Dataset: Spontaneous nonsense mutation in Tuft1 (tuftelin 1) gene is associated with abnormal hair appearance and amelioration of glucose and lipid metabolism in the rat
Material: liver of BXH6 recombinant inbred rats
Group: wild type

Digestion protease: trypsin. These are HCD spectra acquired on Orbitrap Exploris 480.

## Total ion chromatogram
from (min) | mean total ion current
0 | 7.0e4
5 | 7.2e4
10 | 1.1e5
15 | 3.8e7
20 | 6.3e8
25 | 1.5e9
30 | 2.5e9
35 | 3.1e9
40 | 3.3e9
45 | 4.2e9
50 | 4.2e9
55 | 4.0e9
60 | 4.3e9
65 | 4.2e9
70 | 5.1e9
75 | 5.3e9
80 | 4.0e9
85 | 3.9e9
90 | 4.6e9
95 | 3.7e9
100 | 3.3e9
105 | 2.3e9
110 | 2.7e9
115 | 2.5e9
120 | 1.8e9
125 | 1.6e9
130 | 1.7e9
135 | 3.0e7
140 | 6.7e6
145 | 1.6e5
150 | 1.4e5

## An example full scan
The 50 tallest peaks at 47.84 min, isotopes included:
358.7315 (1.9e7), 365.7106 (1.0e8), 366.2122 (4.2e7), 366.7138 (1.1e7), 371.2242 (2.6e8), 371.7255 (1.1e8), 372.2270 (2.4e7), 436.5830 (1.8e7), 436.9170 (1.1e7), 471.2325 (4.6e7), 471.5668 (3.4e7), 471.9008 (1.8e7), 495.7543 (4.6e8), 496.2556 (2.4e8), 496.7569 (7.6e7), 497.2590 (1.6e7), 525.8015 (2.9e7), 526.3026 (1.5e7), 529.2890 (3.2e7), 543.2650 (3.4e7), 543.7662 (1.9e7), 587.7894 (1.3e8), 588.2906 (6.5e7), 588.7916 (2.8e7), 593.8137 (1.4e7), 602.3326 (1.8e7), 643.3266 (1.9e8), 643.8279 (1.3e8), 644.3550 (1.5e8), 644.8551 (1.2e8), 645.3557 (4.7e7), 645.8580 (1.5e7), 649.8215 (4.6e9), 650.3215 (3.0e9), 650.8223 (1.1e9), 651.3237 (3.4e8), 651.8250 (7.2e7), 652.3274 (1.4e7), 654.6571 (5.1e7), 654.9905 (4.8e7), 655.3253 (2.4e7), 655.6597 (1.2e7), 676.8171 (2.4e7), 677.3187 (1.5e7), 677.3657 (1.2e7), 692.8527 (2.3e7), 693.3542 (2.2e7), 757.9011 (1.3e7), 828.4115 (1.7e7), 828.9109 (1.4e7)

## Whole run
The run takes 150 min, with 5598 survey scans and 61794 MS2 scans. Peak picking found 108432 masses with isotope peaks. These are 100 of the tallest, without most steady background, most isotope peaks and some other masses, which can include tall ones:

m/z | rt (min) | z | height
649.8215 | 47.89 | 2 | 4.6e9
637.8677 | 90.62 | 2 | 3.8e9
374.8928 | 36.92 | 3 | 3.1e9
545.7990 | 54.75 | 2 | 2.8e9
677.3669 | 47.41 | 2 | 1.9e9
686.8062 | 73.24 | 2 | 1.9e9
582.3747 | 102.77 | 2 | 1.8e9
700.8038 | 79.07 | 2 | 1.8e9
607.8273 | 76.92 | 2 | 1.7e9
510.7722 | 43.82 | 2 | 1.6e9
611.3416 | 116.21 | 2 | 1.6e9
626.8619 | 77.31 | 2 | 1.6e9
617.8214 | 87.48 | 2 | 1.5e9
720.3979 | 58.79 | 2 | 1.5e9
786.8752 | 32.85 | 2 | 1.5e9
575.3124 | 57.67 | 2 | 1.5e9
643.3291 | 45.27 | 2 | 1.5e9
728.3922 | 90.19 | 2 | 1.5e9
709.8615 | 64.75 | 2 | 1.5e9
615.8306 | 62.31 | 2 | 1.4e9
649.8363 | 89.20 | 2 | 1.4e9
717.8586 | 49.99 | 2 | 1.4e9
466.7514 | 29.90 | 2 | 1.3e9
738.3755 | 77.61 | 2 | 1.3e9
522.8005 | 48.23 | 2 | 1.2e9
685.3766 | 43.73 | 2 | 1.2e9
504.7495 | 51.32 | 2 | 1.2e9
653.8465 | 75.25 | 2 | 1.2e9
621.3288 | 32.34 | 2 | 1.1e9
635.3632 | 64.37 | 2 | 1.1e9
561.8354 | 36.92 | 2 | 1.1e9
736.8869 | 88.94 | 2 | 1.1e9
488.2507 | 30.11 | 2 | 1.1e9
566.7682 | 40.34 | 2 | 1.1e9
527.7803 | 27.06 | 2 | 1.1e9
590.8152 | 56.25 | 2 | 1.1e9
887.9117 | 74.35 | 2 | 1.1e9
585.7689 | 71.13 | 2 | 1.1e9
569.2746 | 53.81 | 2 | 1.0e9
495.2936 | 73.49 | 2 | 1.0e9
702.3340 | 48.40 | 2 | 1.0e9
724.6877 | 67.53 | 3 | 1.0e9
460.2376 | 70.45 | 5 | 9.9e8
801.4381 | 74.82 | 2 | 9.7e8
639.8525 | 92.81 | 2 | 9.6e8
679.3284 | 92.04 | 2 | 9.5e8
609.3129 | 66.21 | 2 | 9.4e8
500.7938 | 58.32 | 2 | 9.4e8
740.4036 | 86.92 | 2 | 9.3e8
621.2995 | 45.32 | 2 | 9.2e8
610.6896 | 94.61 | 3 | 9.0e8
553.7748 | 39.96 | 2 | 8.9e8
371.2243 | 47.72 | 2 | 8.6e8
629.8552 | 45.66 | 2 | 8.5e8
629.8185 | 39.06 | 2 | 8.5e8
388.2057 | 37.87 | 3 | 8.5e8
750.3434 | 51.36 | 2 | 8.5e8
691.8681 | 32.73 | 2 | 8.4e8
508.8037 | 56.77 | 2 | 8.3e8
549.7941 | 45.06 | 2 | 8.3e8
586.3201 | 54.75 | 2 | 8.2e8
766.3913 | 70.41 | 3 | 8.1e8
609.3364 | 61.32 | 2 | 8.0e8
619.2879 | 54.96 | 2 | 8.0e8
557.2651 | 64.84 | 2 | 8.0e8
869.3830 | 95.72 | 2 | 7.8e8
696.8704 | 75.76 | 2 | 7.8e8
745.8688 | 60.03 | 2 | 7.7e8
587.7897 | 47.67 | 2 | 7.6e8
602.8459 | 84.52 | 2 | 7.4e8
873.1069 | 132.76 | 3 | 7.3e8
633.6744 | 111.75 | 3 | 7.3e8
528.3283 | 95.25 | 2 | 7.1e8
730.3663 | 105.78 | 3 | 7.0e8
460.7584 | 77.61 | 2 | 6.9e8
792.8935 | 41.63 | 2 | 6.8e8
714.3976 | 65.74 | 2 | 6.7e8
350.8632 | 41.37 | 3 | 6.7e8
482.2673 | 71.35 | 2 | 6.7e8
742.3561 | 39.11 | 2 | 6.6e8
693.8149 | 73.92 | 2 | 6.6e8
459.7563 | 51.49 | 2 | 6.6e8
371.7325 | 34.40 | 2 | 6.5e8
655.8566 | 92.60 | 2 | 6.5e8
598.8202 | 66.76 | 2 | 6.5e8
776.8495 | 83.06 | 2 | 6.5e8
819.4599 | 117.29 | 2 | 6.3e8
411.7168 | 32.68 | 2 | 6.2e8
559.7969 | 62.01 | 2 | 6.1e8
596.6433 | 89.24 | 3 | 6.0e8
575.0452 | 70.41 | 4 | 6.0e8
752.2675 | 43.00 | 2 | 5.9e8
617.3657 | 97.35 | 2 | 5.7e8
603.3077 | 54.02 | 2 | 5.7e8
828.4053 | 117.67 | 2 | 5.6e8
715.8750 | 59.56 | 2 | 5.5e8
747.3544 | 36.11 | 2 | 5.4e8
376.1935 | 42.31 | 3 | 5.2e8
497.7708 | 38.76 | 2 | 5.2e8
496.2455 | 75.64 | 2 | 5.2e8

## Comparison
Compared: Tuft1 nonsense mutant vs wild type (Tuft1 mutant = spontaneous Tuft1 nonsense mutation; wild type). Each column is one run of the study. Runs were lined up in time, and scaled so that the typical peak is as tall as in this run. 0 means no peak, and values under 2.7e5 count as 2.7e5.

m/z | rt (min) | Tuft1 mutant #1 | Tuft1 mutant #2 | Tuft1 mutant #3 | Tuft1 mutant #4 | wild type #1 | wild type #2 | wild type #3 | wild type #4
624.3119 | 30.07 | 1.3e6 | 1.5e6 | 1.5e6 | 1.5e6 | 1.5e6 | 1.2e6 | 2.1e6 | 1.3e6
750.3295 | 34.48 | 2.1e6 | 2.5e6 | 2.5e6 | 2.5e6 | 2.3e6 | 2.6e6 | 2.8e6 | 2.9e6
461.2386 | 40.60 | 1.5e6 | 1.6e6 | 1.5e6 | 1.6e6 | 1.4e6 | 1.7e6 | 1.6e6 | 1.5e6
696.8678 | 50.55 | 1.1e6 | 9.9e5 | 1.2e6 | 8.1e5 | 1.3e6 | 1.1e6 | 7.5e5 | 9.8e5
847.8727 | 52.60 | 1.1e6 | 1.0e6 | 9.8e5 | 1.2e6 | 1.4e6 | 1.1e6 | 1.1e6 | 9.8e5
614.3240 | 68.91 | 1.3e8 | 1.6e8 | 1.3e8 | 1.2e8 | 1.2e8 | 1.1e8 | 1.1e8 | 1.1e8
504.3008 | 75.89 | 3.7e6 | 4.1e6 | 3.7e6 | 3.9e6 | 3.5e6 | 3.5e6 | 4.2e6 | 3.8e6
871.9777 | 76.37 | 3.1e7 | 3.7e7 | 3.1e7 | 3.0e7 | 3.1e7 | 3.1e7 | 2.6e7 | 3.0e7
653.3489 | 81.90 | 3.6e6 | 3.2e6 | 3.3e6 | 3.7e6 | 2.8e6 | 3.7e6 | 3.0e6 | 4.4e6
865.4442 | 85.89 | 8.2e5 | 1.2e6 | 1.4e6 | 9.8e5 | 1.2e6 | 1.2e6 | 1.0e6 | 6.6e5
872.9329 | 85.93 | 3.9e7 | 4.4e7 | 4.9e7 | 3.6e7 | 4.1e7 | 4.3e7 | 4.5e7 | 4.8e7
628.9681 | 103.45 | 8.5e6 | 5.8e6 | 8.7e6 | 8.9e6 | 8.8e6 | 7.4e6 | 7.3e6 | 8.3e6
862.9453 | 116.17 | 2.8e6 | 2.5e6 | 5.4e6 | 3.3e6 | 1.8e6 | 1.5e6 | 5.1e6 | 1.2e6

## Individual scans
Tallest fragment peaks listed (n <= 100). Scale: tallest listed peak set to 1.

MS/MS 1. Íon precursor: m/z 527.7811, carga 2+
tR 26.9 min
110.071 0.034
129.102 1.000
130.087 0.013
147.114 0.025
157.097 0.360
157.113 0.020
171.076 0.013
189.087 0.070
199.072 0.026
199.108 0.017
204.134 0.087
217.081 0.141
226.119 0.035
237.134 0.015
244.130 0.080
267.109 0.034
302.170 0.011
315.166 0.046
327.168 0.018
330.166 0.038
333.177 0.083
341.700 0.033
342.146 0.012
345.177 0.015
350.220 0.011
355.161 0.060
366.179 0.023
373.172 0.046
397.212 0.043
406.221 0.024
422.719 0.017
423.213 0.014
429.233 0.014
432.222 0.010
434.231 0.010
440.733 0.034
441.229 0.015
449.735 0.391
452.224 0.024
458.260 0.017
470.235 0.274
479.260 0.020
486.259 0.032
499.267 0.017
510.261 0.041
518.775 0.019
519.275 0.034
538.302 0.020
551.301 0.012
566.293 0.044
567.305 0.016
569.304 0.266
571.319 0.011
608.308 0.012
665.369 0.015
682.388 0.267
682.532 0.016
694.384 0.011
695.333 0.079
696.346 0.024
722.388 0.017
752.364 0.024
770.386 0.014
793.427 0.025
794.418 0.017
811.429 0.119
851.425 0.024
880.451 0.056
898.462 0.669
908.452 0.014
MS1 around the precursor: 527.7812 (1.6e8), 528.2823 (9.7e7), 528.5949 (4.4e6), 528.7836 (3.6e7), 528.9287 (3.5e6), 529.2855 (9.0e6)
Peak identities: 110.071 (Imm-H), 129.102 (a2), 130.087 (y1-NH3), 147.114 (y1), 157.097 (b2), 189.087 (internal SE-CO), 199.072 (internal SE-H2O), 204.134 (y2), 217.081 (internal SE), 226.119 (b3-H2O), 237.134 (internal VH), 244.130 (b3), 267.109 (internal HE), 315.166 (y3-H2O), 330.166 (internal SEI), 333.177 (y3), 341.700 (y6^2), 345.177 (a4), 350.220 (internal IVH), 355.161 (b4-H2O), 366.179 (internal VHE), 373.172 (b4), 397.212 (y7-H2O^2), 406.221 (y7^2), 429.233 (internal VSEI), 440.733 (y8-H2O^2), 449.735 (y8^2), 452.224 (y4-H2O), 458.260 (a5), 470.235 (y4), 479.260 (internal EIVH), 486.259 (b5), 499.267 (y9^2), 518.775 (prec-H2O^2), 569.304 (y5), 682.388 (y6), 694.384 (a7), 722.388 (b7), 793.427 (y7-H2O), 811.429 (y7), 851.425 (b8), 880.451 (y8-H2O), 898.462 (y8), 908.452 (b9)
Call: GVSEIVHEGK
Est. probability: 0.99

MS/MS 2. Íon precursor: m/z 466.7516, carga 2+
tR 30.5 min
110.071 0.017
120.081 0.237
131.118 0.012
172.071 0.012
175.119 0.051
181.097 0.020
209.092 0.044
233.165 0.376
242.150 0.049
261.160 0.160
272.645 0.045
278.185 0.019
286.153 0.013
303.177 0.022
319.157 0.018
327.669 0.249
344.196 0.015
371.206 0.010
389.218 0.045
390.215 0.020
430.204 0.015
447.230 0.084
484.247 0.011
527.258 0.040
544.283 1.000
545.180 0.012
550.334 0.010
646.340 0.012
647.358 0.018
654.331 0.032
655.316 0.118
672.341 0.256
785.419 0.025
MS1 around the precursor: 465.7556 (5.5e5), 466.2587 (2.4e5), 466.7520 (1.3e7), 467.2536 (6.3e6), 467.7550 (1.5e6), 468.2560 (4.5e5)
Peak identities: 120.081 (Imm-F), 175.119 (y1), 233.165 (a2), 242.150 (internal LQ), 261.160 (b2), 272.645 (y5^2), 286.153 (y2-NH3), 303.177 (y2), 327.669 (y6-H2O^2), 371.206 (b3-H2O), 389.218 (b3), 430.204 (y4-NH3), 447.230 (y4), 527.258 (y5-NH3), 544.283 (y5), 654.331 (y6-H2O), 655.316 (y6-NH3), 672.341 (y6), 785.419 (y7)
Call: FLQPGSQR
Est. probability: 0.99

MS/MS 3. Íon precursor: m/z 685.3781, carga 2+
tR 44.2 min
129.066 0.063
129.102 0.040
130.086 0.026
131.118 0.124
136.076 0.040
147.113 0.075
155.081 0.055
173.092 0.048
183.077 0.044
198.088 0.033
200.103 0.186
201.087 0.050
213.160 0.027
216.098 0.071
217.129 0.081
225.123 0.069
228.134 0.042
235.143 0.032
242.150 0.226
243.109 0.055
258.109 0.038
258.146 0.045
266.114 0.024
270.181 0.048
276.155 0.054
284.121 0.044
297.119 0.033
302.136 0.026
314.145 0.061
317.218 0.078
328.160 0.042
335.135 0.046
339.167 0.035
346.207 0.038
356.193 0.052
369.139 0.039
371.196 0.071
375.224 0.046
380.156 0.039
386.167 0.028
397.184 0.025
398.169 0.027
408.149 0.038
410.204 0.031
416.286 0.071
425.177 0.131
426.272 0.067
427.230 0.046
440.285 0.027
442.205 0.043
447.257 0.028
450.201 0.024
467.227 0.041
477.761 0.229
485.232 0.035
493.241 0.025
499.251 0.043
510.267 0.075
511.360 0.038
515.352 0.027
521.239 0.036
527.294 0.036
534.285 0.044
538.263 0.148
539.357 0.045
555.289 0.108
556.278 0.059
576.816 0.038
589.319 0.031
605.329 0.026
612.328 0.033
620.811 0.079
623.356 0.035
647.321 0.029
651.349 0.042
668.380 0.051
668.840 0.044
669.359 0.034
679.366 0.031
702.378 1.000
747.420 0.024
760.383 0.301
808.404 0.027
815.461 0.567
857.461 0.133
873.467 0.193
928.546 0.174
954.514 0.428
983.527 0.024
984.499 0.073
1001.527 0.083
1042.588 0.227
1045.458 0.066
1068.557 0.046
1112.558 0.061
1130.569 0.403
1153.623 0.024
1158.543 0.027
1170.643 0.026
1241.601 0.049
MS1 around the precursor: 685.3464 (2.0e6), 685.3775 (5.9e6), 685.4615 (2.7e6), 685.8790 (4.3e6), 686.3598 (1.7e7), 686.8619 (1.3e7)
Peak identities: 129.066 (b2), 129.102 (y1-H2O), 130.086 (y1-NH3), 147.113 (y1), 200.103 (b3), 314.145 (internal AQN), 328.160 (b4), 346.207 (y4), 356.193 (internal QNI), 425.177 (b5-NH3), 427.230 (internal AQNI), 442.205 (b5), 447.257 (y5), 485.232 (internal PASTGA), 527.294 (a6), 534.285 (y6), 538.263 (b6-NH3), 555.289 (b6), 576.816 (y12-H2O^2), 605.329 (y7), 651.349 (b7-NH3), 702.378 (y8), 747.420 (b8-H2O), 815.461 (y9), 928.546 (y10), 1042.588 (y11), 1153.623 (y12-NH3), 1170.643 (y12)
Call: GAAQNIIPASTGAAK
Est. probability: 0.99

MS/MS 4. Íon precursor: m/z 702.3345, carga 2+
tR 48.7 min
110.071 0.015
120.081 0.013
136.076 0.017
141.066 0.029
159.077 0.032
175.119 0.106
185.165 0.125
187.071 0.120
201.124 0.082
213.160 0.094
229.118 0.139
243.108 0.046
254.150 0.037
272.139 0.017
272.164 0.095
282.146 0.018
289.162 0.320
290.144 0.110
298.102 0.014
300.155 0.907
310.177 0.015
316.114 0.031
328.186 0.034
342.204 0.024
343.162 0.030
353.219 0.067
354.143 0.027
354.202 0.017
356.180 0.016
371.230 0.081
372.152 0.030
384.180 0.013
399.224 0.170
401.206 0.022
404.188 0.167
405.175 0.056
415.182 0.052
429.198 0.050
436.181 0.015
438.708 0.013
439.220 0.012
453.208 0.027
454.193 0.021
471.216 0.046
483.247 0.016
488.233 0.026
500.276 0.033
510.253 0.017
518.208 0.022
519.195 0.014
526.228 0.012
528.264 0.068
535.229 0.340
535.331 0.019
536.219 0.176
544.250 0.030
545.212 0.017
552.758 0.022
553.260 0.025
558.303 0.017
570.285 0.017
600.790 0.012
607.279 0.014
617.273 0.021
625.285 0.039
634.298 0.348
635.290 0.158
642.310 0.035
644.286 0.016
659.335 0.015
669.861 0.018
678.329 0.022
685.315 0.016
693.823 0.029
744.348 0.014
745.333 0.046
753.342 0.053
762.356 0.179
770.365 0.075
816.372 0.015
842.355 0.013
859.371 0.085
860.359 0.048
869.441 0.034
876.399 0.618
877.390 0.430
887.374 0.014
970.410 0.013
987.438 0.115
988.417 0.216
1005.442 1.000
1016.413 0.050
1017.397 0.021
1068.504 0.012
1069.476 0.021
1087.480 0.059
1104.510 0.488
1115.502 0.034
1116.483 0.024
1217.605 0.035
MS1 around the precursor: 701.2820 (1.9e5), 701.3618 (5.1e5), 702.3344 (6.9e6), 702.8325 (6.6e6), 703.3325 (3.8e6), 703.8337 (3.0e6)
Peak identities: 159.077 (a2), 175.119 (y1), 185.165 (internal IV-CO), 187.071 (b2), 201.124 (internal DI-CO), 213.160 (internal IV), 229.118 (internal DI), 243.108 (internal NQ), 272.164 (a3), 282.146 (b3-H2O), 289.162 (y2), 300.155 (b3), 328.186 (internal DIV), 342.204 (internal IVE), 343.162 (internal VEN), 354.143 (internal ENQ-H2O), 371.230 (a4), 372.152 (internal ENQ), 399.224 (b4), 404.188 (y3), 438.708 (y7^2), 471.216 (internal VENQ), 510.253 (b5-H2O), 518.208 (y4-NH3), 528.264 (b5), 535.229 (y4), 544.250 (y9-NH3^2), 552.758 (y9^2), 553.260 (y9^2+i), 600.790 (y10-NH3^2), 617.273 (y5-NH3), 625.285 (b6-NH3), 634.298 (y5), 642.310 (b6), 693.823 (prec-NH3^2), 744.348 (y6-H2O), 745.333 (y6-NH3), 753.342 (b7-NH3), 762.356 (y6), 770.365 (b7), 859.371 (y7-NH3), 869.441 (b8), 876.399 (y7), 987.438 (y8-H2O), 988.417 (y8-NH3), 1005.442 (y8), 1087.480 (y9-NH3), 1104.510 (y9), 1115.502 (b10)
Call: ADIVENQVMDNR
Est. probability: 0.99

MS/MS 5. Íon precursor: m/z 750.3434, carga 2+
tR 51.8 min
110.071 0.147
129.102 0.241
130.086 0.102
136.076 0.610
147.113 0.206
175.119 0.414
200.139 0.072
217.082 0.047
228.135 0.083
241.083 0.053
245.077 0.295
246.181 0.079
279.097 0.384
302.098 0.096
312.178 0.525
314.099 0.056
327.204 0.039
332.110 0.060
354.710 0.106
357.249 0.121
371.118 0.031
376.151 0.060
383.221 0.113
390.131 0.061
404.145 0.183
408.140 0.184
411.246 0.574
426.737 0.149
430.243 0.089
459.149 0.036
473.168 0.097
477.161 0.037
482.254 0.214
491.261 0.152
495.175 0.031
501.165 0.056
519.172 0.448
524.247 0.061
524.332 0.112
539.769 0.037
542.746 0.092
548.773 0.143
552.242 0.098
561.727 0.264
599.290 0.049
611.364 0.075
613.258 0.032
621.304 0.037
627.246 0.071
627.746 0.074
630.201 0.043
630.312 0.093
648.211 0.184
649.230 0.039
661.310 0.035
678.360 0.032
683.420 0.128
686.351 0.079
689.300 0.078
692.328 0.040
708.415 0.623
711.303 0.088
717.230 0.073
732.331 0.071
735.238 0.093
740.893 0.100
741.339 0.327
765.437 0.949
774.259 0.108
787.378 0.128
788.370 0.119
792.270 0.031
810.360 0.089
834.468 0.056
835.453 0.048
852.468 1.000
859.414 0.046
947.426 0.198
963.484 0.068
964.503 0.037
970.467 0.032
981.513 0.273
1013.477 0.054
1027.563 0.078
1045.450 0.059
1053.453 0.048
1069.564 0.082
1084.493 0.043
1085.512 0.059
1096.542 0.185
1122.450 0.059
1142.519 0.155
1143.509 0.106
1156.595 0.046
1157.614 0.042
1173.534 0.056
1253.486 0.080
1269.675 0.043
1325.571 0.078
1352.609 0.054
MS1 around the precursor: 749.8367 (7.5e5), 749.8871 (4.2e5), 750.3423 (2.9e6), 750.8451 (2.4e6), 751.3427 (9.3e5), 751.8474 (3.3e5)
Peak identities: 110.071 (Imm-H), 136.076 (Imm-Y), 175.119 (y1), 217.082 (internal ES), 241.083 (b2), 245.077 (internal DE), 279.097 (internal YD), 312.178 (y2), 314.099 (internal DES-H2O), 332.110 (internal DES), 354.710 (y6^2), 376.151 (a3), 383.221 (y7^2), 390.131 (internal EYD-H2O), 404.145 (b3), 408.140 (internal EYD), 411.246 (y3), 426.737 (y8^2), 482.254 (y9-H2O^2), 491.261 (y9^2), 495.175 (internal YDES), 501.165 (b4-H2O), 519.172 (b4), 524.332 (y4), 539.769 (y10-H2O^2), 548.773 (y10^2), 611.364 (y5), 621.304 (y11-H2O^2), 630.201 (b5-H2O), 630.312 (y11^2), 648.211 (b5), 708.415 (y6), 717.230 (b6-H2O), 735.238 (b6), 741.339 (prec-H2O^2), 765.437 (y7), 774.259 (b7-H2O), 792.270 (b7), 834.468 (y8-H2O), 835.453 (y8-NH3), 852.468 (y8), 981.513 (y9), 1096.542 (y10), 1325.571 (b12)
Call: [-17.0265]-QEYDESGPSIVHR
Est. probability: 0.99

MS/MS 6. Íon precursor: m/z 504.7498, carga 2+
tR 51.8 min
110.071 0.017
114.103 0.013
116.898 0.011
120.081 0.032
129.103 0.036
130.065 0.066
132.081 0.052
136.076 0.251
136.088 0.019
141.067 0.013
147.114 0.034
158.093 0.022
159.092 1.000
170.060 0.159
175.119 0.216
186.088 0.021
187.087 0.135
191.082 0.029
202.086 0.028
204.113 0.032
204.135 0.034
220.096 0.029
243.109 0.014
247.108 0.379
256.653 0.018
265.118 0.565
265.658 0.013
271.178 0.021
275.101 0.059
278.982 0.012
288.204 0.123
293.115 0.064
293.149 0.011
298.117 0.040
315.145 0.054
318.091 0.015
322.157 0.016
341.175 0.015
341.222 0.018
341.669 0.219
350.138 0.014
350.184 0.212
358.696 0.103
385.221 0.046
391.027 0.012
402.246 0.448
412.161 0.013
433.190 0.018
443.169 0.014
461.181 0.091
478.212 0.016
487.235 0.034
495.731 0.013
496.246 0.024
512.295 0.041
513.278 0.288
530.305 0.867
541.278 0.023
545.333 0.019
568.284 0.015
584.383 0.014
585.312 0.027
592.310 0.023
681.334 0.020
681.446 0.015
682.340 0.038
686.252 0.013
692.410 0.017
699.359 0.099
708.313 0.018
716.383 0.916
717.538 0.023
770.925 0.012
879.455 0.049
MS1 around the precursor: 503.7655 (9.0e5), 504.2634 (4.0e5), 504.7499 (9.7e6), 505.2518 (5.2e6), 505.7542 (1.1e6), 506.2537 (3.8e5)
Peak identities: 136.076 (Imm-Y), 158.093 (y1-NH3), 159.092 (Imm-W), 175.119 (y1), 243.109 (internal QN), 265.118 (a2), 265.658 (y4^2), 271.178 (y2-NH3), 275.101 (b2-H2O), 288.204 (y2), 293.115 (b2), 315.145 (internal WQ), 350.184 (y5-NH3^2), 358.696 (y5^2), 385.221 (y3-NH3), 402.246 (y3), 461.181 (b3-H2O), 478.212 (internal YWQ), 512.295 (y4-H2O), 513.278 (y4-NH3), 530.305 (y4), 699.359 (y5-NH3), 716.383 (y5), 879.455 (y6)
Call: EYWQNLR
Est. probability: 0.99

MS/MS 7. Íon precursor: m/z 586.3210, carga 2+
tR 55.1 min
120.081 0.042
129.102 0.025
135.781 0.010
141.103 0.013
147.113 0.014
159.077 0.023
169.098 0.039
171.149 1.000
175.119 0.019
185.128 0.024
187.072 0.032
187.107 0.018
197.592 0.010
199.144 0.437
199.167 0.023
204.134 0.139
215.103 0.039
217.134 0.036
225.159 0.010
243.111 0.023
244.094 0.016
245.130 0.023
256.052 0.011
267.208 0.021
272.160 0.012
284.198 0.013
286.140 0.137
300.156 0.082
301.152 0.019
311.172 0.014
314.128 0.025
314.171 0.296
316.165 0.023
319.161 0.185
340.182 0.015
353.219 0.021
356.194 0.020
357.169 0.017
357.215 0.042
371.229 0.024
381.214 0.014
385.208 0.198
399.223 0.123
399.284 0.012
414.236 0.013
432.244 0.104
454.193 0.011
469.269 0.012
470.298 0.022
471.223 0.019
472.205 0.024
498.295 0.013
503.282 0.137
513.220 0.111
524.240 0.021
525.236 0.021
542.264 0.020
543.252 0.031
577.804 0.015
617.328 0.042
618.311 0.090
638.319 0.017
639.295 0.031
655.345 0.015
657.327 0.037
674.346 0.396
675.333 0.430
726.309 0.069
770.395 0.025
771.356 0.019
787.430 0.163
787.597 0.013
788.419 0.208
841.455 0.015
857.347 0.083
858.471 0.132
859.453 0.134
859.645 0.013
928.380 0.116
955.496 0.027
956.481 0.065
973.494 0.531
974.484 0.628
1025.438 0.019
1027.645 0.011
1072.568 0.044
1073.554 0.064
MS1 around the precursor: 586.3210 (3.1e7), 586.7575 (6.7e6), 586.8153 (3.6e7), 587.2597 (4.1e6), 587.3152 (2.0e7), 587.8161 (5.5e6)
Peak identities: 129.102 (y1-H2O), 147.113 (y1), 159.077 (internal DA-CO), 171.149 (a2), 185.128 (internal AL), 187.072 (internal DA), 187.107 (y2-NH3), 199.144 (b2), 204.134 (y2), 215.103 (internal VD), 243.111 (internal GNA), 286.140 (internal VDA), 300.156 (internal DAL), 301.152 (y3-H2O), 314.171 (b3), 319.161 (y3), 356.194 (internal ALGN), 357.215 (a4), 385.208 (b4), 399.223 (internal VDAL), 414.236 (y4-H2O), 432.244 (y4), 470.298 (a5), 498.295 (b5), 503.282 (y5), 577.804 (prec-NH3^2), 617.328 (y6), 674.346 (y7), 787.430 (y8), 858.471 (y9), 973.494 (y10), 1072.568 (y11)
Call: VVDALGNAIDGK
Est. probability: 0.99
Likely co-fragmented peptide: FPAMSDAYDR (2+, m/z 586.76): 175.119 (y1), 245.130 (b2), 316.165 (b3), 726.309 (y6), 857.347 (y7), 928.380 (y8), 1025.438 (y9)

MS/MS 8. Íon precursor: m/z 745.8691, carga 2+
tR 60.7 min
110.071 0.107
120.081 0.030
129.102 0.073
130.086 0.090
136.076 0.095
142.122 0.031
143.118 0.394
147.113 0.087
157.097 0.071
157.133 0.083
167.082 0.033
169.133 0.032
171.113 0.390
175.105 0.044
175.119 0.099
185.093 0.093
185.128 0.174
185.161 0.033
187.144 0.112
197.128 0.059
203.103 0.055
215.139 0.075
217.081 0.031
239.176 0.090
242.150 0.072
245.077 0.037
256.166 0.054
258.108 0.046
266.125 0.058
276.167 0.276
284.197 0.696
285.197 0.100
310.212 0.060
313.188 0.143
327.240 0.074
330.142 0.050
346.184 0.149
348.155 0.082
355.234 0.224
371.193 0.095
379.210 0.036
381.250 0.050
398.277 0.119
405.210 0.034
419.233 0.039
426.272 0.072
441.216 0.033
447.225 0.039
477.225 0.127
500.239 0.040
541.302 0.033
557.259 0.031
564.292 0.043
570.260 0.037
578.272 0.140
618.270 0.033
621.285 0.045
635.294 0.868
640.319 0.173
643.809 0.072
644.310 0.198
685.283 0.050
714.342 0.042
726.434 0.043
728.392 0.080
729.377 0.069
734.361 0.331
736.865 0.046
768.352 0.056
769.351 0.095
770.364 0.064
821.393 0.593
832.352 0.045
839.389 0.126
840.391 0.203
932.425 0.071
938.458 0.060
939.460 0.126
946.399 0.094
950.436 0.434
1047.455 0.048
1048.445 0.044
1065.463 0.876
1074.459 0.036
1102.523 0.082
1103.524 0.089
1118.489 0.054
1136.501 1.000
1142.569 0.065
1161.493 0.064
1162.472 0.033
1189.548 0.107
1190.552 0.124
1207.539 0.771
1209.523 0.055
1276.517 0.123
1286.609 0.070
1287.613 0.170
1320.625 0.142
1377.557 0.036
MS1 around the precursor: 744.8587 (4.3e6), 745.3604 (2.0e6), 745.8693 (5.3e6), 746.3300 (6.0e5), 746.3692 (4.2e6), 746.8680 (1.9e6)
Peak identities: 129.102 (internal VG-CO), 143.118 (a2), 157.097 (internal VG), 157.133 (internal LA-CO), 171.113 (b2), 175.119 (y1), 185.128 (internal LA), 217.081 (internal ES), 245.077 (internal DE), 256.166 (internal LAA), 258.108 (internal AAD), 284.197 (b3), 327.240 (a4), 346.184 (y3), 355.234 (b4), 371.193 (internal LAAD), 398.277 (a5), 426.272 (b5), 477.225 (y4), 541.302 (b6), 578.272 (y5), 618.270 (y6-NH3), 635.294 (y6), 734.361 (y7), 736.865 (prec-H2O^2), 821.393 (y8), 932.425 (y9-H2O), 950.436 (y9), 1047.455 (y10-H2O), 1048.445 (y10-NH3), 1065.463 (y10), 1118.489 (y11-H2O), 1136.501 (y11), 1207.539 (y12), 1320.625 (y13)
Call: GILAADESVGTMGNR
Est. probability: 0.99
Likely co-fragmented peptide: LTDSQNFDEYMK (2+, m/z 745.84): 147.113 (y1), 215.139 (b2), 441.216 (y3), 570.260 (y4), 685.283 (y5), 832.352 (y6), 946.399 (y7), 1074.459 (y8), 1161.493 (y9), 1276.517 (y10), 1377.557 (y11)

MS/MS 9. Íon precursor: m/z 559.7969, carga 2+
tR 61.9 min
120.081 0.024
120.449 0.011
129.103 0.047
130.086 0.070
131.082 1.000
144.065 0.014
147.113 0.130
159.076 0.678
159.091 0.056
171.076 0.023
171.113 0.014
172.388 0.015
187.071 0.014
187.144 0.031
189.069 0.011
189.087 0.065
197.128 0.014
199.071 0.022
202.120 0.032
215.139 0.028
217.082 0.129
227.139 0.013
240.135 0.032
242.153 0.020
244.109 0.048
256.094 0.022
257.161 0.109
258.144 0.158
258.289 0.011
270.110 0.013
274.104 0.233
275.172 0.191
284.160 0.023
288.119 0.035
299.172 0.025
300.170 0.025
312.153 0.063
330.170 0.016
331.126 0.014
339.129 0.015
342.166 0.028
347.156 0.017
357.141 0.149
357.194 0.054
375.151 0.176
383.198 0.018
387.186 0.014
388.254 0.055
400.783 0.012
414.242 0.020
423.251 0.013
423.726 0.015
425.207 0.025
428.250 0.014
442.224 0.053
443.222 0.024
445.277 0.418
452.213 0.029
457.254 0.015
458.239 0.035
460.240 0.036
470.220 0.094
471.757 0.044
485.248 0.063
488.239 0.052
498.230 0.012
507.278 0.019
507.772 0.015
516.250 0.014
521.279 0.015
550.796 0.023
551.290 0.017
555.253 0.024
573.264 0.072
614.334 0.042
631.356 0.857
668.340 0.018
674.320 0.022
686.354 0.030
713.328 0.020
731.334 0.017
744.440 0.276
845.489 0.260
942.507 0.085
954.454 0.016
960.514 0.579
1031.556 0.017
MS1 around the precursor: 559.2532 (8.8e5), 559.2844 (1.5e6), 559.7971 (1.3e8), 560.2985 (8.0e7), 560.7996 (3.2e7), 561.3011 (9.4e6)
Peak identities: 129.103 (y1-H2O), 130.086 (y1-NH3), 131.082 (a2), 147.113 (y1), 159.076 (b2), 159.091 (Imm-W), 171.113 (internal GI), 187.071 (internal AD), 187.144 (internal TL-CO), 189.087 (internal DT-CO), 197.128 (internal TL-H2O), 199.071 (internal DT-H2O), 215.139 (internal TL), 217.082 (internal DT), 244.109 (internal WG), 256.094 (b3-H2O), 257.161 (y2-H2O), 258.144 (y2-NH3), 270.110 (internal ADT-H2O), 274.104 (b3), 275.172 (y2), 288.119 (internal ADT), 299.172 (internal GIQ), 300.170 (internal LW), 347.156 (a4), 357.141 (b4-H2O), 357.194 (internal LWG), 375.151 (b4), 388.254 (y3), 414.242 (y7-H2O^2), 423.251 (y7^2), 428.250 (y4-NH3), 445.277 (y4), 458.239 (internal TLWG), 460.240 (a5), 470.220 (b5-H2O), 471.757 (y8-H2O^2), 485.248 (internal WGIQ), 488.239 (b5), 507.278 (y9-H2O^2), 507.772 (y9-NH3^2), 550.796 (prec-H2O^2), 614.334 (y5-NH3), 631.356 (y5), 674.320 (b6), 713.328 (b7-H2O), 731.334 (b7), 744.440 (y6), 845.489 (y7), 942.507 (y8-H2O), 960.514 (y8), 1031.556 (y9)
Call: SADTLWGIQK
Est. probability: 0.99

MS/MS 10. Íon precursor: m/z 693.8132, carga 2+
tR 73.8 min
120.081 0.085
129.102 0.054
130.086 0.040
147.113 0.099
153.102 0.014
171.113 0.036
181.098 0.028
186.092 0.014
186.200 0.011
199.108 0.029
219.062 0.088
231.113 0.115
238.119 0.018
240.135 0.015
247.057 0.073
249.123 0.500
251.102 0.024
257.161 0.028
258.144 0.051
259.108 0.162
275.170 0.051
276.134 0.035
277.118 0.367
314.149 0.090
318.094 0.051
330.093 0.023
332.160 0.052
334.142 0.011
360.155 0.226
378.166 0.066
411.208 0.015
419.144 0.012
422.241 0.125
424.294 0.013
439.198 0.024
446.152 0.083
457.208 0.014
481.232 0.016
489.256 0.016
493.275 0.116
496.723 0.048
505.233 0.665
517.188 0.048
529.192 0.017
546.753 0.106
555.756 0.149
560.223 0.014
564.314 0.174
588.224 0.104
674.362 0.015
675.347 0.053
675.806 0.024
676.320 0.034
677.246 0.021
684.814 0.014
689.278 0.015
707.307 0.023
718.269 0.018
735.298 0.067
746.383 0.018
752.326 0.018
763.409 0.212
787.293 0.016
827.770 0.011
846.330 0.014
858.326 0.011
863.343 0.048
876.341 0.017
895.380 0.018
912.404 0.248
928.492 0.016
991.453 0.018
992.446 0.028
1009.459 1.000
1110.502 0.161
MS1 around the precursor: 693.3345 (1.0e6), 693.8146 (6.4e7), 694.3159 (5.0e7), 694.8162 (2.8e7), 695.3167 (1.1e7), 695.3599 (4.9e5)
Peak identities: 120.081 (Imm-F), 129.102 (y1-H2O), 130.086 (y1-NH3), 147.113 (y1), 171.113 (internal TP-CO), 181.098 (internal TP-H2O), 199.108 (internal TP), 219.062 (internal PC[+45.9877]-CO), 247.057 (internal PC[+45.9877]), 249.123 (a2), 257.161 (y2-H2O), 258.144 (y2-NH3), 259.108 (b2-H2O), 275.170 (y2), 276.134 (internal FQ), 277.118 (b2), 318.094 (internal PC[+45.9877]A), 360.155 (b3-H2O), 378.166 (b3), 419.144 (internal TPC[+45.9877]A), 422.241 (y3), 446.152 (internal PC[+45.9877]AQ), 457.208 (b4-H2O), 493.275 (y4), 496.723 (y9-NH3^2), 505.233 (y9^2), 517.188 (internal PC[+45.9877]AQA), 546.753 (y10-H2O^2), 555.756 (y10^2), 564.314 (y5), 588.224 (internal PC[+45.9877]AQAA), 675.347 (y6-NH3), 677.246 (b6-H2O), 684.814 (prec-H2O^2), 746.383 (y7-NH3), 763.409 (y7), 876.341 (b8-H2O), 895.380 (y8-NH3), 912.404 (y8), 1009.459 (y9), 1110.502 (y10)
Call: EFTPC[+45.9877]AQAAFQK
Est. probability: 0.99

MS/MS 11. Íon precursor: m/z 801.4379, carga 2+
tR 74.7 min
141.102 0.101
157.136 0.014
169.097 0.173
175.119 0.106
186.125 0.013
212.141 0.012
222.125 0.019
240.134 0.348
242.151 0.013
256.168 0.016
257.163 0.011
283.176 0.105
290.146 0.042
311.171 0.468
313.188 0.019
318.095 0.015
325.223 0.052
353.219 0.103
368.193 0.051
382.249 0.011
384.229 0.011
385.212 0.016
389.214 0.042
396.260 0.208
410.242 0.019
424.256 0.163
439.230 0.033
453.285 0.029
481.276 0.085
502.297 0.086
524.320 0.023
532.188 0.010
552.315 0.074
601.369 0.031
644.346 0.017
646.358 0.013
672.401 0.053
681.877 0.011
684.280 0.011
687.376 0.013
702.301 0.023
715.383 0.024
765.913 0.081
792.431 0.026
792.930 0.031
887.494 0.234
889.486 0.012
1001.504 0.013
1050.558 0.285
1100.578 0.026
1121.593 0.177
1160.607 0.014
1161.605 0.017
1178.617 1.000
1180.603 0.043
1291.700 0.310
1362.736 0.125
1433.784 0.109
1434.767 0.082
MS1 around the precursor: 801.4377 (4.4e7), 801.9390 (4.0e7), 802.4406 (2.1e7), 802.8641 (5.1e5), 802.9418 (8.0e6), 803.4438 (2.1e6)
Peak identities: 141.102 (a2), 169.097 (b2), 175.119 (y1), 212.141 (a3), 222.125 (b3-H2O), 240.134 (b3), 242.151 (internal AIG), 256.168 (internal AAI), 283.176 (a4), 290.146 (y2), 311.171 (b4), 313.188 (internal AAIG), 353.219 (internal PAAI), 389.214 (y3), 396.260 (a5), 410.242 (internal PAAIG), 424.256 (b5), 453.285 (a6), 481.276 (b6), 502.297 (y4), 524.320 (a7), 552.315 (b7), 601.369 (y5), 646.358 (y12^2), 672.401 (y6), 681.877 (y13^2), 715.383 (b8), 765.913 (y15^2), 792.431 (prec-H2O^2), 792.930 (prec-NH3^2), 887.494 (y8), 1001.504 (b11), 1050.558 (y9), 1100.578 (b12), 1121.593 (y10), 1160.607 (y11-H2O), 1161.605 (y11-H2O+i), 1178.617 (y11), 1291.700 (y12), 1362.736 (y13), 1433.784 (y14)
Call: APAAIGAYSQAVLVDR
Est. probability: 0.99

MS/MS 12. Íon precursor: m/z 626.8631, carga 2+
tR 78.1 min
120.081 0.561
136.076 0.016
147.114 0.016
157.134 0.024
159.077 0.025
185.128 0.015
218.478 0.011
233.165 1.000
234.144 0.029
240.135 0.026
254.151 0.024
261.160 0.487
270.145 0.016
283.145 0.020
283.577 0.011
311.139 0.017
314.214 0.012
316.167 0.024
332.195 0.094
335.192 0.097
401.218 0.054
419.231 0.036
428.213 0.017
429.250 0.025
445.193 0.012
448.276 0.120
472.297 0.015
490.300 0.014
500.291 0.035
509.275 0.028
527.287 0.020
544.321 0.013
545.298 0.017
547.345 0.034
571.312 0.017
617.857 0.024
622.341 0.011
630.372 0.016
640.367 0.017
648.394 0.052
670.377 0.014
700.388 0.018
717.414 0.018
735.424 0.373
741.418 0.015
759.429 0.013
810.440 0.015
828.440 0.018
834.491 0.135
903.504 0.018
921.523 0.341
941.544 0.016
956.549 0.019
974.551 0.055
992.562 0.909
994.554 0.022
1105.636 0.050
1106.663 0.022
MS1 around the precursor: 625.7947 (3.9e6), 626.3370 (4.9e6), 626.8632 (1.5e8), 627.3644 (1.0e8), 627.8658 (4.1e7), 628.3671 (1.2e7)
Peak identities: 120.081 (Imm-F), 147.114 (y1), 157.134 (internal LA-CO), 159.077 (internal AS), 185.128 (internal LA), 233.165 (a2), 234.144 (y2), 261.160 (b2), 332.195 (b3), 335.192 (y3), 401.218 (b4-H2O), 419.231 (b4), 448.276 (y4), 500.291 (b5-H2O), 544.321 (y11-H2O^2), 547.345 (y5), 617.857 (prec-H2O^2), 648.394 (y6), 717.414 (y7-H2O), 735.424 (y7), 834.491 (y8), 921.523 (y9), 974.551 (y10-H2O), 992.562 (y10), 1105.636 (y11)
Call: FLASVSTVLTSK
Est. probability: 0.99

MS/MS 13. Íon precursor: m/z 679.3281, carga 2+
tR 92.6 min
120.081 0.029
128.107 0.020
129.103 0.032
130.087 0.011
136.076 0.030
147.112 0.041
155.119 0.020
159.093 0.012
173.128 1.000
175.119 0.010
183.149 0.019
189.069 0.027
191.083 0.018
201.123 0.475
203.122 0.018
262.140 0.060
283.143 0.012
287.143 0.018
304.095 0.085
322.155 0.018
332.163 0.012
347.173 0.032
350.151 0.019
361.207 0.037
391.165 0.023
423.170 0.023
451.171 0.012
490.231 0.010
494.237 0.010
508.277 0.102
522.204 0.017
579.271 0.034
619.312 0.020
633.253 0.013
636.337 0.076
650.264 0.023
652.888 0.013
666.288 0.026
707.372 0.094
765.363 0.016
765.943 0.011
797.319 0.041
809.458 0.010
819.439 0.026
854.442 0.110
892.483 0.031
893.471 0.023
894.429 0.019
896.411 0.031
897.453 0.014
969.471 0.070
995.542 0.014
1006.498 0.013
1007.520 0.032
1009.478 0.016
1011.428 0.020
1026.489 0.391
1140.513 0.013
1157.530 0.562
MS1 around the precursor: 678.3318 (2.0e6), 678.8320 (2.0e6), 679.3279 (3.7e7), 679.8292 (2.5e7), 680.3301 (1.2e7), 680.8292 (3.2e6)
Peak identities: 120.081 (Imm-F), 129.103 (y1-H2O), 130.087 (y1-NH3), 147.112 (y1), 173.128 (a2), 189.069 (internal MG), 201.123 (b2), 262.140 (y2), 304.095 (internal MGD), 332.163 (b3), 347.173 (internal FAQ), 361.207 (y3), 490.231 (internal QFVD), 494.237 (internal FAQF), 508.277 (y4), 579.271 (y10^2), 619.312 (y5-NH3), 636.337 (y5), 707.372 (y6), 854.442 (y7), 969.471 (y8), 1026.489 (y9), 1140.513 (y10-NH3), 1157.530 (y10)
Call: TVMGDFAQFVDK
Est. probability: 0.99

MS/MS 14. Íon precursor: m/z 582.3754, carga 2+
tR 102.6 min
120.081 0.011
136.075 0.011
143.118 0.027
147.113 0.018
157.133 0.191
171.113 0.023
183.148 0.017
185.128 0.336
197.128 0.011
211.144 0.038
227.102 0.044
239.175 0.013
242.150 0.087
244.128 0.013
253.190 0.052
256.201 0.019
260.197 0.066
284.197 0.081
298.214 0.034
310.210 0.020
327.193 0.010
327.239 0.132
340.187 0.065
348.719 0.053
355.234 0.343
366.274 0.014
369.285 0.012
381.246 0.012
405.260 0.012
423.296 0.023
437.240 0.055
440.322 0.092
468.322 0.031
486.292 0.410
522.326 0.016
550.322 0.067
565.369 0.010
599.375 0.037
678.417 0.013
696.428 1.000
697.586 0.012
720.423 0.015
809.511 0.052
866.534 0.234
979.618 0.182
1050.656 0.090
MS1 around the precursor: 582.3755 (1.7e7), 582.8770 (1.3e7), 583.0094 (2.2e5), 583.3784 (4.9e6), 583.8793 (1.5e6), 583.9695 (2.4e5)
Peak identities: 143.118 (internal LG-CO), 147.113 (y1), 157.133 (a2), 171.113 (internal LG), 183.148 (internal IP-CO), 185.128 (b2), 211.144 (internal IP), 227.102 (internal PE), 242.150 (internal ALG), 260.197 (y2), 284.197 (internal LGI), 298.214 (b3), 327.239 (a4), 340.187 (internal LPE), 348.719 (y6^2), 355.234 (b4), 381.246 (internal LGIP), 405.260 (y7^2), 437.240 (internal PLPE), 440.322 (a5), 468.322 (b5), 486.292 (y4), 550.322 (internal PLPEI), 565.369 (b6), 599.375 (y5), 678.417 (y6-H2O), 696.428 (y6), 809.511 (y7), 866.534 (y8), 979.618 (y9), 1050.656 (y10)
Call: IALGIPLPEIK
Est. probability: 0.99

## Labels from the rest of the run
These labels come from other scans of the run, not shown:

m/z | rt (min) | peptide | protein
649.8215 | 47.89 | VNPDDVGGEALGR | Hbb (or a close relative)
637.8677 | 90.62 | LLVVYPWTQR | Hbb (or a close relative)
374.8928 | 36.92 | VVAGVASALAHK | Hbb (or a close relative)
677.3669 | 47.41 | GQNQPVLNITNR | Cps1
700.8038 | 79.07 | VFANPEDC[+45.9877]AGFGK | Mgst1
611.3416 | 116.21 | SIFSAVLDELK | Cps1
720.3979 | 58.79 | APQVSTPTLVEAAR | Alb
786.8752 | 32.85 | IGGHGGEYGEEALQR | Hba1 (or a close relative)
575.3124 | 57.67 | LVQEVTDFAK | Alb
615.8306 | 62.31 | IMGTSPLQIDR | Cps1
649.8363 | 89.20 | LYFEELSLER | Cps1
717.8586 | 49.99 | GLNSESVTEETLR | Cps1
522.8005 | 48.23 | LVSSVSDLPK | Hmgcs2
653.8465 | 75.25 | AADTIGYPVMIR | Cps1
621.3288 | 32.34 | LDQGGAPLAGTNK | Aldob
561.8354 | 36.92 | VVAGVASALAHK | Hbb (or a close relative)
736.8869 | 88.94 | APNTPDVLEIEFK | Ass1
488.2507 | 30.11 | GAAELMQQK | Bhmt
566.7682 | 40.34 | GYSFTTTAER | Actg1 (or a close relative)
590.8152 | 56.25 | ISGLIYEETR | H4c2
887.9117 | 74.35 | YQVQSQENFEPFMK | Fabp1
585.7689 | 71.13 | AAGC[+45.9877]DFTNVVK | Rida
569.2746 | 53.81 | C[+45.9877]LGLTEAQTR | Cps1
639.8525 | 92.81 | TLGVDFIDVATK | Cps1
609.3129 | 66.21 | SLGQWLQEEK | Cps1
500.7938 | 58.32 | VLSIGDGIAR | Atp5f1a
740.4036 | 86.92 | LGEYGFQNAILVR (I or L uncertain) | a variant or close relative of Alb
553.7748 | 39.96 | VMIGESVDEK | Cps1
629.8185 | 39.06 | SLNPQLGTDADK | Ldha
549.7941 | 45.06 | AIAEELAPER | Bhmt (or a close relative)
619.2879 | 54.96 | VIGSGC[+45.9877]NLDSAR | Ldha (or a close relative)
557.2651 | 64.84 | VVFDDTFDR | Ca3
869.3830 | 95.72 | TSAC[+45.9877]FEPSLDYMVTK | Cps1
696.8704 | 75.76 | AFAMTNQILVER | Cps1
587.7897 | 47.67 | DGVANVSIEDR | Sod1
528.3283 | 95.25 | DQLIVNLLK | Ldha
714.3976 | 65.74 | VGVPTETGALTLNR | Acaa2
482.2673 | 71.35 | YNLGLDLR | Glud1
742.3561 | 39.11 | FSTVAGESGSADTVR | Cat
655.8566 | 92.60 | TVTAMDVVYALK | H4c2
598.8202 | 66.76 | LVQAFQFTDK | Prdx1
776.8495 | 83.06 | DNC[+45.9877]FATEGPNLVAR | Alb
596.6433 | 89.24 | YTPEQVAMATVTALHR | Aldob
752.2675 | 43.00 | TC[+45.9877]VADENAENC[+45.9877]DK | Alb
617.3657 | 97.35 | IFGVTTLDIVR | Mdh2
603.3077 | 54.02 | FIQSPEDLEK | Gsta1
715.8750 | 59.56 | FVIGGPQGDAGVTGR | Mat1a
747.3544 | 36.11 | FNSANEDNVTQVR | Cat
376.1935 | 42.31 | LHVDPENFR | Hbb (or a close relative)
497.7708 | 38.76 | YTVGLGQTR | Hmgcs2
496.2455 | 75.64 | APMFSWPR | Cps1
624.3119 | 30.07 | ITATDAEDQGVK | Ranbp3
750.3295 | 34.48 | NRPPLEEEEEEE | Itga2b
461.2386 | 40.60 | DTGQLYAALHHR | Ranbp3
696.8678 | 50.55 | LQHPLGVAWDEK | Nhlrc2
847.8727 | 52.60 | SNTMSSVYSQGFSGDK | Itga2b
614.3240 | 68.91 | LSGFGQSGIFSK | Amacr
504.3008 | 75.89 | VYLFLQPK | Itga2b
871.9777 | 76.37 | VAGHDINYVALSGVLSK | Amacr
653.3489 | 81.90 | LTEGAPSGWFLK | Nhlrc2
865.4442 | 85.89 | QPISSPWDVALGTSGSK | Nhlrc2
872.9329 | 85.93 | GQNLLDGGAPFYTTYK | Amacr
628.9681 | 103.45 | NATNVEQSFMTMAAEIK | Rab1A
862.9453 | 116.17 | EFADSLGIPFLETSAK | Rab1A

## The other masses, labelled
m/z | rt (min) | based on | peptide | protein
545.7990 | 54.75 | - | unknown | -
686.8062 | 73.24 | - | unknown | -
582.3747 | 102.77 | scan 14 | IALGIPLPEIK | Cps1
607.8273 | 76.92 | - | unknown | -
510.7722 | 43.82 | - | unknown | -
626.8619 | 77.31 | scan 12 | FLASVSTVLTSK | Hba1 (or a close relative)
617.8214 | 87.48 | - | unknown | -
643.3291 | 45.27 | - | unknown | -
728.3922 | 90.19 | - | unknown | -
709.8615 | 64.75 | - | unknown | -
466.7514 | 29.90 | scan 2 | FLQPGSQR | Gsta1 (or a close relative)
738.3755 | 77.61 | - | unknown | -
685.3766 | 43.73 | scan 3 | GAAQNIIPASTGAAK | Gapdh
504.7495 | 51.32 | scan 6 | EYWQNLR | Bhmt
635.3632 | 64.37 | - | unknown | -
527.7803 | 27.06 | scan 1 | GVSEIVHEGK | Fabp1
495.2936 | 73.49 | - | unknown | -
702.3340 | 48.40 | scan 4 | ADIVENQVMDNR | Gstm1
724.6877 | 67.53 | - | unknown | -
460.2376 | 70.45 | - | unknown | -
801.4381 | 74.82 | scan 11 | APAAIGAYSQAVLVDR | Rida
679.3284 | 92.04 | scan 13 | TVMGDFAQFVDK | Alb
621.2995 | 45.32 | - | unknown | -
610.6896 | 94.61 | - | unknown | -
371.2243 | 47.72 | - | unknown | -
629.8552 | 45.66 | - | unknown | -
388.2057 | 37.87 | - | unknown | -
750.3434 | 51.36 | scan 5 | [-17.0265]-QEYDESGPSIVHR | Actg1 (or a close relative)
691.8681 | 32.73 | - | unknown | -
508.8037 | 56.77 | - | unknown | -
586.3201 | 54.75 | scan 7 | VVDALGNAIDGK | Atp5f1a
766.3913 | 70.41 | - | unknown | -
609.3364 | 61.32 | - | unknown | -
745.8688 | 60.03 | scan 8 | GILAADESVGTMGNR | Aldob
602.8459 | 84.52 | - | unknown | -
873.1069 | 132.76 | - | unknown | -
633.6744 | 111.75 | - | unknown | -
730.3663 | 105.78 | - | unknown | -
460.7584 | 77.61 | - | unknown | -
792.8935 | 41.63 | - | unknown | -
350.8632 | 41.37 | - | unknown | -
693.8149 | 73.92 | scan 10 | EFTPC[+45.9877]AQAAFQK | Hbb (or a close relative)
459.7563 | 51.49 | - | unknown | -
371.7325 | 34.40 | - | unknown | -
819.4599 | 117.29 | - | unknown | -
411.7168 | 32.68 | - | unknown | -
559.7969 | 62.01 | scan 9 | SADTLWGIQK | Ldha
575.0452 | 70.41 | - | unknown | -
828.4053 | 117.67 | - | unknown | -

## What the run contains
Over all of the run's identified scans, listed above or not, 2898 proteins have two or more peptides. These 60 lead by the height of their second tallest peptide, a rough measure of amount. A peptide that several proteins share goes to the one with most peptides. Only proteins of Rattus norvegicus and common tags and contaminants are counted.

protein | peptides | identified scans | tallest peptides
Hemoglobin subunit beta-1 (Hbb, P02091) | 18 | 130 | 4.6e9 3.8e9 3.1e9
Carbamoyl-phosphate synthase [ammonia], mitochondrial (Cps1, P07756) | 49 | 300 | 1.9e9 1.8e9 1.6e9
Albumin (Alb, P02770) | 26 | 109 | 1.5e9 1.5e9 9.5e8
Hemoglobin subunit alpha-1/2 (Hba1, P01946) | 8 | 75 | 1.6e9 1.5e9 1.6e8
Betaine--homocysteine S-methyltransferase 1 (Bhmt, O09171) | 13 | 41 | 1.2e9 1.1e9 8.3e8
Fatty acid-binding protein, liver (Fabp1, P02692) | 7 | 41 | 1.1e9 1.1e9 1.0e8
2-iminobutanoate/2-iminopropanoate deaminase (Rida, P52759) | 5 | 13 | 1.1e9 9.7e8 4.7e8
Actin, cytoplasmic 2 (Actg1, P63259) (or a close relative) | 16 | 74 | 1.1e9 8.5e8 6.8e8
ATP synthase F(1) complex subunit alpha, mitochondrial (Atp5f1a, P15999) | 17 | 74 | 9.4e8 8.2e8 5.1e8
L-lactate dehydrogenase A chain (Ldha, P04642) | 9 | 36 | 8.5e8 8.0e8 7.1e8
Carbonic anhydrase 3 (Ca3, P14141) | 10 | 35 | 1.1e9 8.0e8 3.9e8
Fructose-bisphosphate aldolase B (Aldob, P00884) | 13 | 51 | 1.1e9 7.7e8 6.0e8
Histone H4 (H4c2, P62804) | 6 | 35 | 1.1e9 6.5e8 2.8e8
Glutamate dehydrogenase 1, mitochondrial (Glud1, P10860) | 20 | 82 | 6.7e8 5.8e8 3.8e8
ATP synthase F(1) complex catalytic subunit beta, mitochondrial (Atp5f1b, P10719) | 12 | 50 | 8.8e8 5.7e8 4.6e8
Glutathione S-transferase alpha-1 (Gsta1, P00502) | 9 | 47 | 1.3e9 5.7e8 1.8e8
Catalase (Cat, P04762) | 17 | 42 | 6.6e8 5.4e8 5.1e8
Glutathione S-transferase Mu 1 (Gstm1, P04905) | 16 | 67 | 1.0e9 5.3e8 5.1e8
Hydroxymethylglutaryl-CoA synthase, mitochondrial (Hmgcs2, P22791) | 14 | 53 | 1.2e9 5.2e8 4.2e8
Aldehyde dehydrogenase, mitochondrial (Aldh2, P11884) | 13 | 32 | 4.9e8 4.6e8 4.5e8
Argininosuccinate synthase (Ass1, P09034) | 14 | 40 | 1.1e9 4.5e8 3.4e8
3-ketoacyl-CoA thiolase, mitochondrial (Acaa2, P13437) | 15 | 38 | 6.7e8 4.3e8 3.2e8
Heat shock protein HSP 90-beta (Hsp90ab1, P34058) | 21 | 42 | 4.5e8 4.2e8 3.9e8
Cystathionine gamma-lyase (Cth, P18757) | 13 | 25 | 5.0e8 4.2e8 4.2e8
60 kDa heat shock protein, mitochondrial (Hspd1, P63039) | 23 | 78 | 4.3e8 4.0e8 2.7e8
Aldo-keto reductase family 1 member D1 (Akr1d1, P31210) | 12 | 18 | 4.6e8 4.0e8 3.9e8
Long-chain-fatty-acid--CoA ligase 1 (Acsl1, P18163) | 16 | 47 | 4.6e8 3.9e8 2.8e8
Histone H1.4 (H1-4, P15865) | 5 | 6 | 4.4e8 3.9e8 3.1e6
Malate dehydrogenase, mitochondrial (Mdh2, P04636) | 11 | 29 | 5.7e8 3.8e8 2.1e8
Bile acid-CoA:amino acid N-acyltransferase (Baat, Q63276) | 11 | 26 | 5.0e8 3.7e8 3.1e8
Peptidyl-prolyl cis-trans isomerase A (Ppia, P10111) | 6 | 40 | 3.8e8 3.6e8 9.0e7
Ornithine transcarbamylase, mitochondrial (Otc, P00481) | 15 | 38 | 3.7e8 3.6e8 1.9e8
D-dopachrome decarboxylase (Ddt, P80254) | 4 | 17 | 3.9e8 3.6e8 9.9e6
Keratin, type I cytoskeletal 18 (Krt18, Q5BJY9) | 20 | 39 | 3.6e8 3.4e8 2.4e8
Glutathione S-transferase Mu 2 (Gstm2, P08010) | 17 | 53 | 4.0e8 3.3e8 2.9e8
Serotransferrin (Tf, P12346) | 23 | 37 | 3.9e8 3.3e8 3.0e8
Regucalcin (Rgn, Q03336) | 11 | 57 | 4.0e8 3.1e8 2.1e8
Alpha-enolase (Eno1, P04764) | 11 | 31 | 3.6e8 3.1e8 2.7e8
Phosphatidylethanolamine-binding protein 1 (Pebp1, P31044) | 5 | 10 | 4.9e8 3.1e8 8.2e7
11-beta-hydroxysteroid dehydrogenase 1 (Hsd11b1, P16232) | 7 | 17 | 3.6e8 2.8e8 2.6e8
2,4-dienoyl-CoA reductase [(3E)-enoyl-CoA-producing], mitochondrial (Decr1, Q64591) | 6 | 13 | 3.0e8 2.8e8 1.5e8
Epoxide hydrolase 1 (Ephx1, P07687) | 17 | 37 | 3.0e8 2.7e8 1.7e8
Long-chain specific acyl-CoA dehydrogenase, mitochondrial (Acadl, P15650) | 13 | 31 | 3.4e8 2.7e8 2.2e8
Protein disulfide-isomerase (P4hb, P04785) | 13 | 27 | 3.6e8 2.7e8 1.9e8
Fructose-1,6-bisphosphatase 1 (Fbp1, P19112) | 18 | 28 | 2.7e8 2.6e8 2.4e8
Fumarylacetoacetase (Fah, P25093) | 11 | 27 | 3.3e8 2.6e8 1.8e8
Acetyl-CoA acetyltransferase, mitochondrial (Acat1, P17764) | 10 | 19 | 3.0e8 2.6e8 5.6e7
Methylmalonate-semialdehyde/malonate-semialdehyde dehydrogenase [acylating], mitochondrial (Aldh6a1, Q02253) | 10 | 18 | 4.6e8 2.6e8 1.4e8
4-trimethylaminobutyraldehyde dehydrogenase (Aldh9a1, Q9JLJ3) | 8 | 29 | 2.6e8 2.5e8 2.0e8
Aspartate aminotransferase, mitochondrial (Got2, P00507) | 9 | 28 | 3.3e8 2.4e8 1.7e8
4-hydroxyphenylpyruvate dioxygenase (Hpd, P32755) | 13 | 27 | 2.5e8 2.4e8 8.8e7
Uricase (Uox, P09118) | 11 | 18 | 3.3e8 2.4e8 9.4e7
Thiosulfate sulfurtransferase (Tst, P24329) | 6 | 17 | 2.7e8 2.4e8 2.3e8
Cytochrome c oxidase subunit 4 isoform 1, mitochondrial (Cox4i1, P10888) | 6 | 12 | 2.6e8 2.4e8 1.6e8
D-beta-hydroxybutyrate dehydrogenase, mitochondrial (Bdh1, P29147) | 10 | 36 | 2.8e8 2.3e8 7.6e7
Carboxylesterase 1D (Ces1d, P16303) | 11 | 16 | 3.1e8 2.3e8 1.9e8
S-adenosylmethionine synthase isoform type-1 (Mat1a, P13444) | 7 | 14 | 5.5e8 2.3e8 1.3e8
Phenylalanine-4-hydroxylase (Pah, P04176) | 9 | 15 | 2.6e8 2.2e8 1.7e8
Cytochrome c oxidase subunit NDUFA4 (Ndufa4, A6IDY9) | 3 | 4 | 2.9e8 2.2e8 2.1e6
Heat shock cognate 71 kDa protein (Hspa8, P63018) | 19 | 57 | 3.7e8 2.1e8 1.7e8

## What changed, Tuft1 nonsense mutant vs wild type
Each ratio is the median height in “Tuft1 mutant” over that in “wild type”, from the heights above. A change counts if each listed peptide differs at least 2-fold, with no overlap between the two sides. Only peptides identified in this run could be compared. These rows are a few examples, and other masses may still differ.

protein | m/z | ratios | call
Ras-related protein Rab-1A (Rab1A, Q6NYB7) | 628.9681, 862.9453 | 1.1, 1.8 | not clearly different
Ran-binding protein 3 (Ranbp3, A0A8I5ZVI9) | 624.3119, 461.2386 | 1.1, 1 | not clearly different
Alpha-methylacyl-CoA racemase (Amacr, P70473) | 614.3240, 872.9329, 871.9777 | 1.2, 0.94, 1 | not clearly different
NHL repeat containing 2 (Nhlrc2, A0ABK0M4I3) | 653.3489, 696.8678, 865.4442 | 1, 1, 0.99 | not clearly different
Integrin alpha-IIb (Itga2b, A0A8I6GGN2) | 504.3008, 750.3295, 847.8727 | 1, 0.93, 0.95 | not clearly different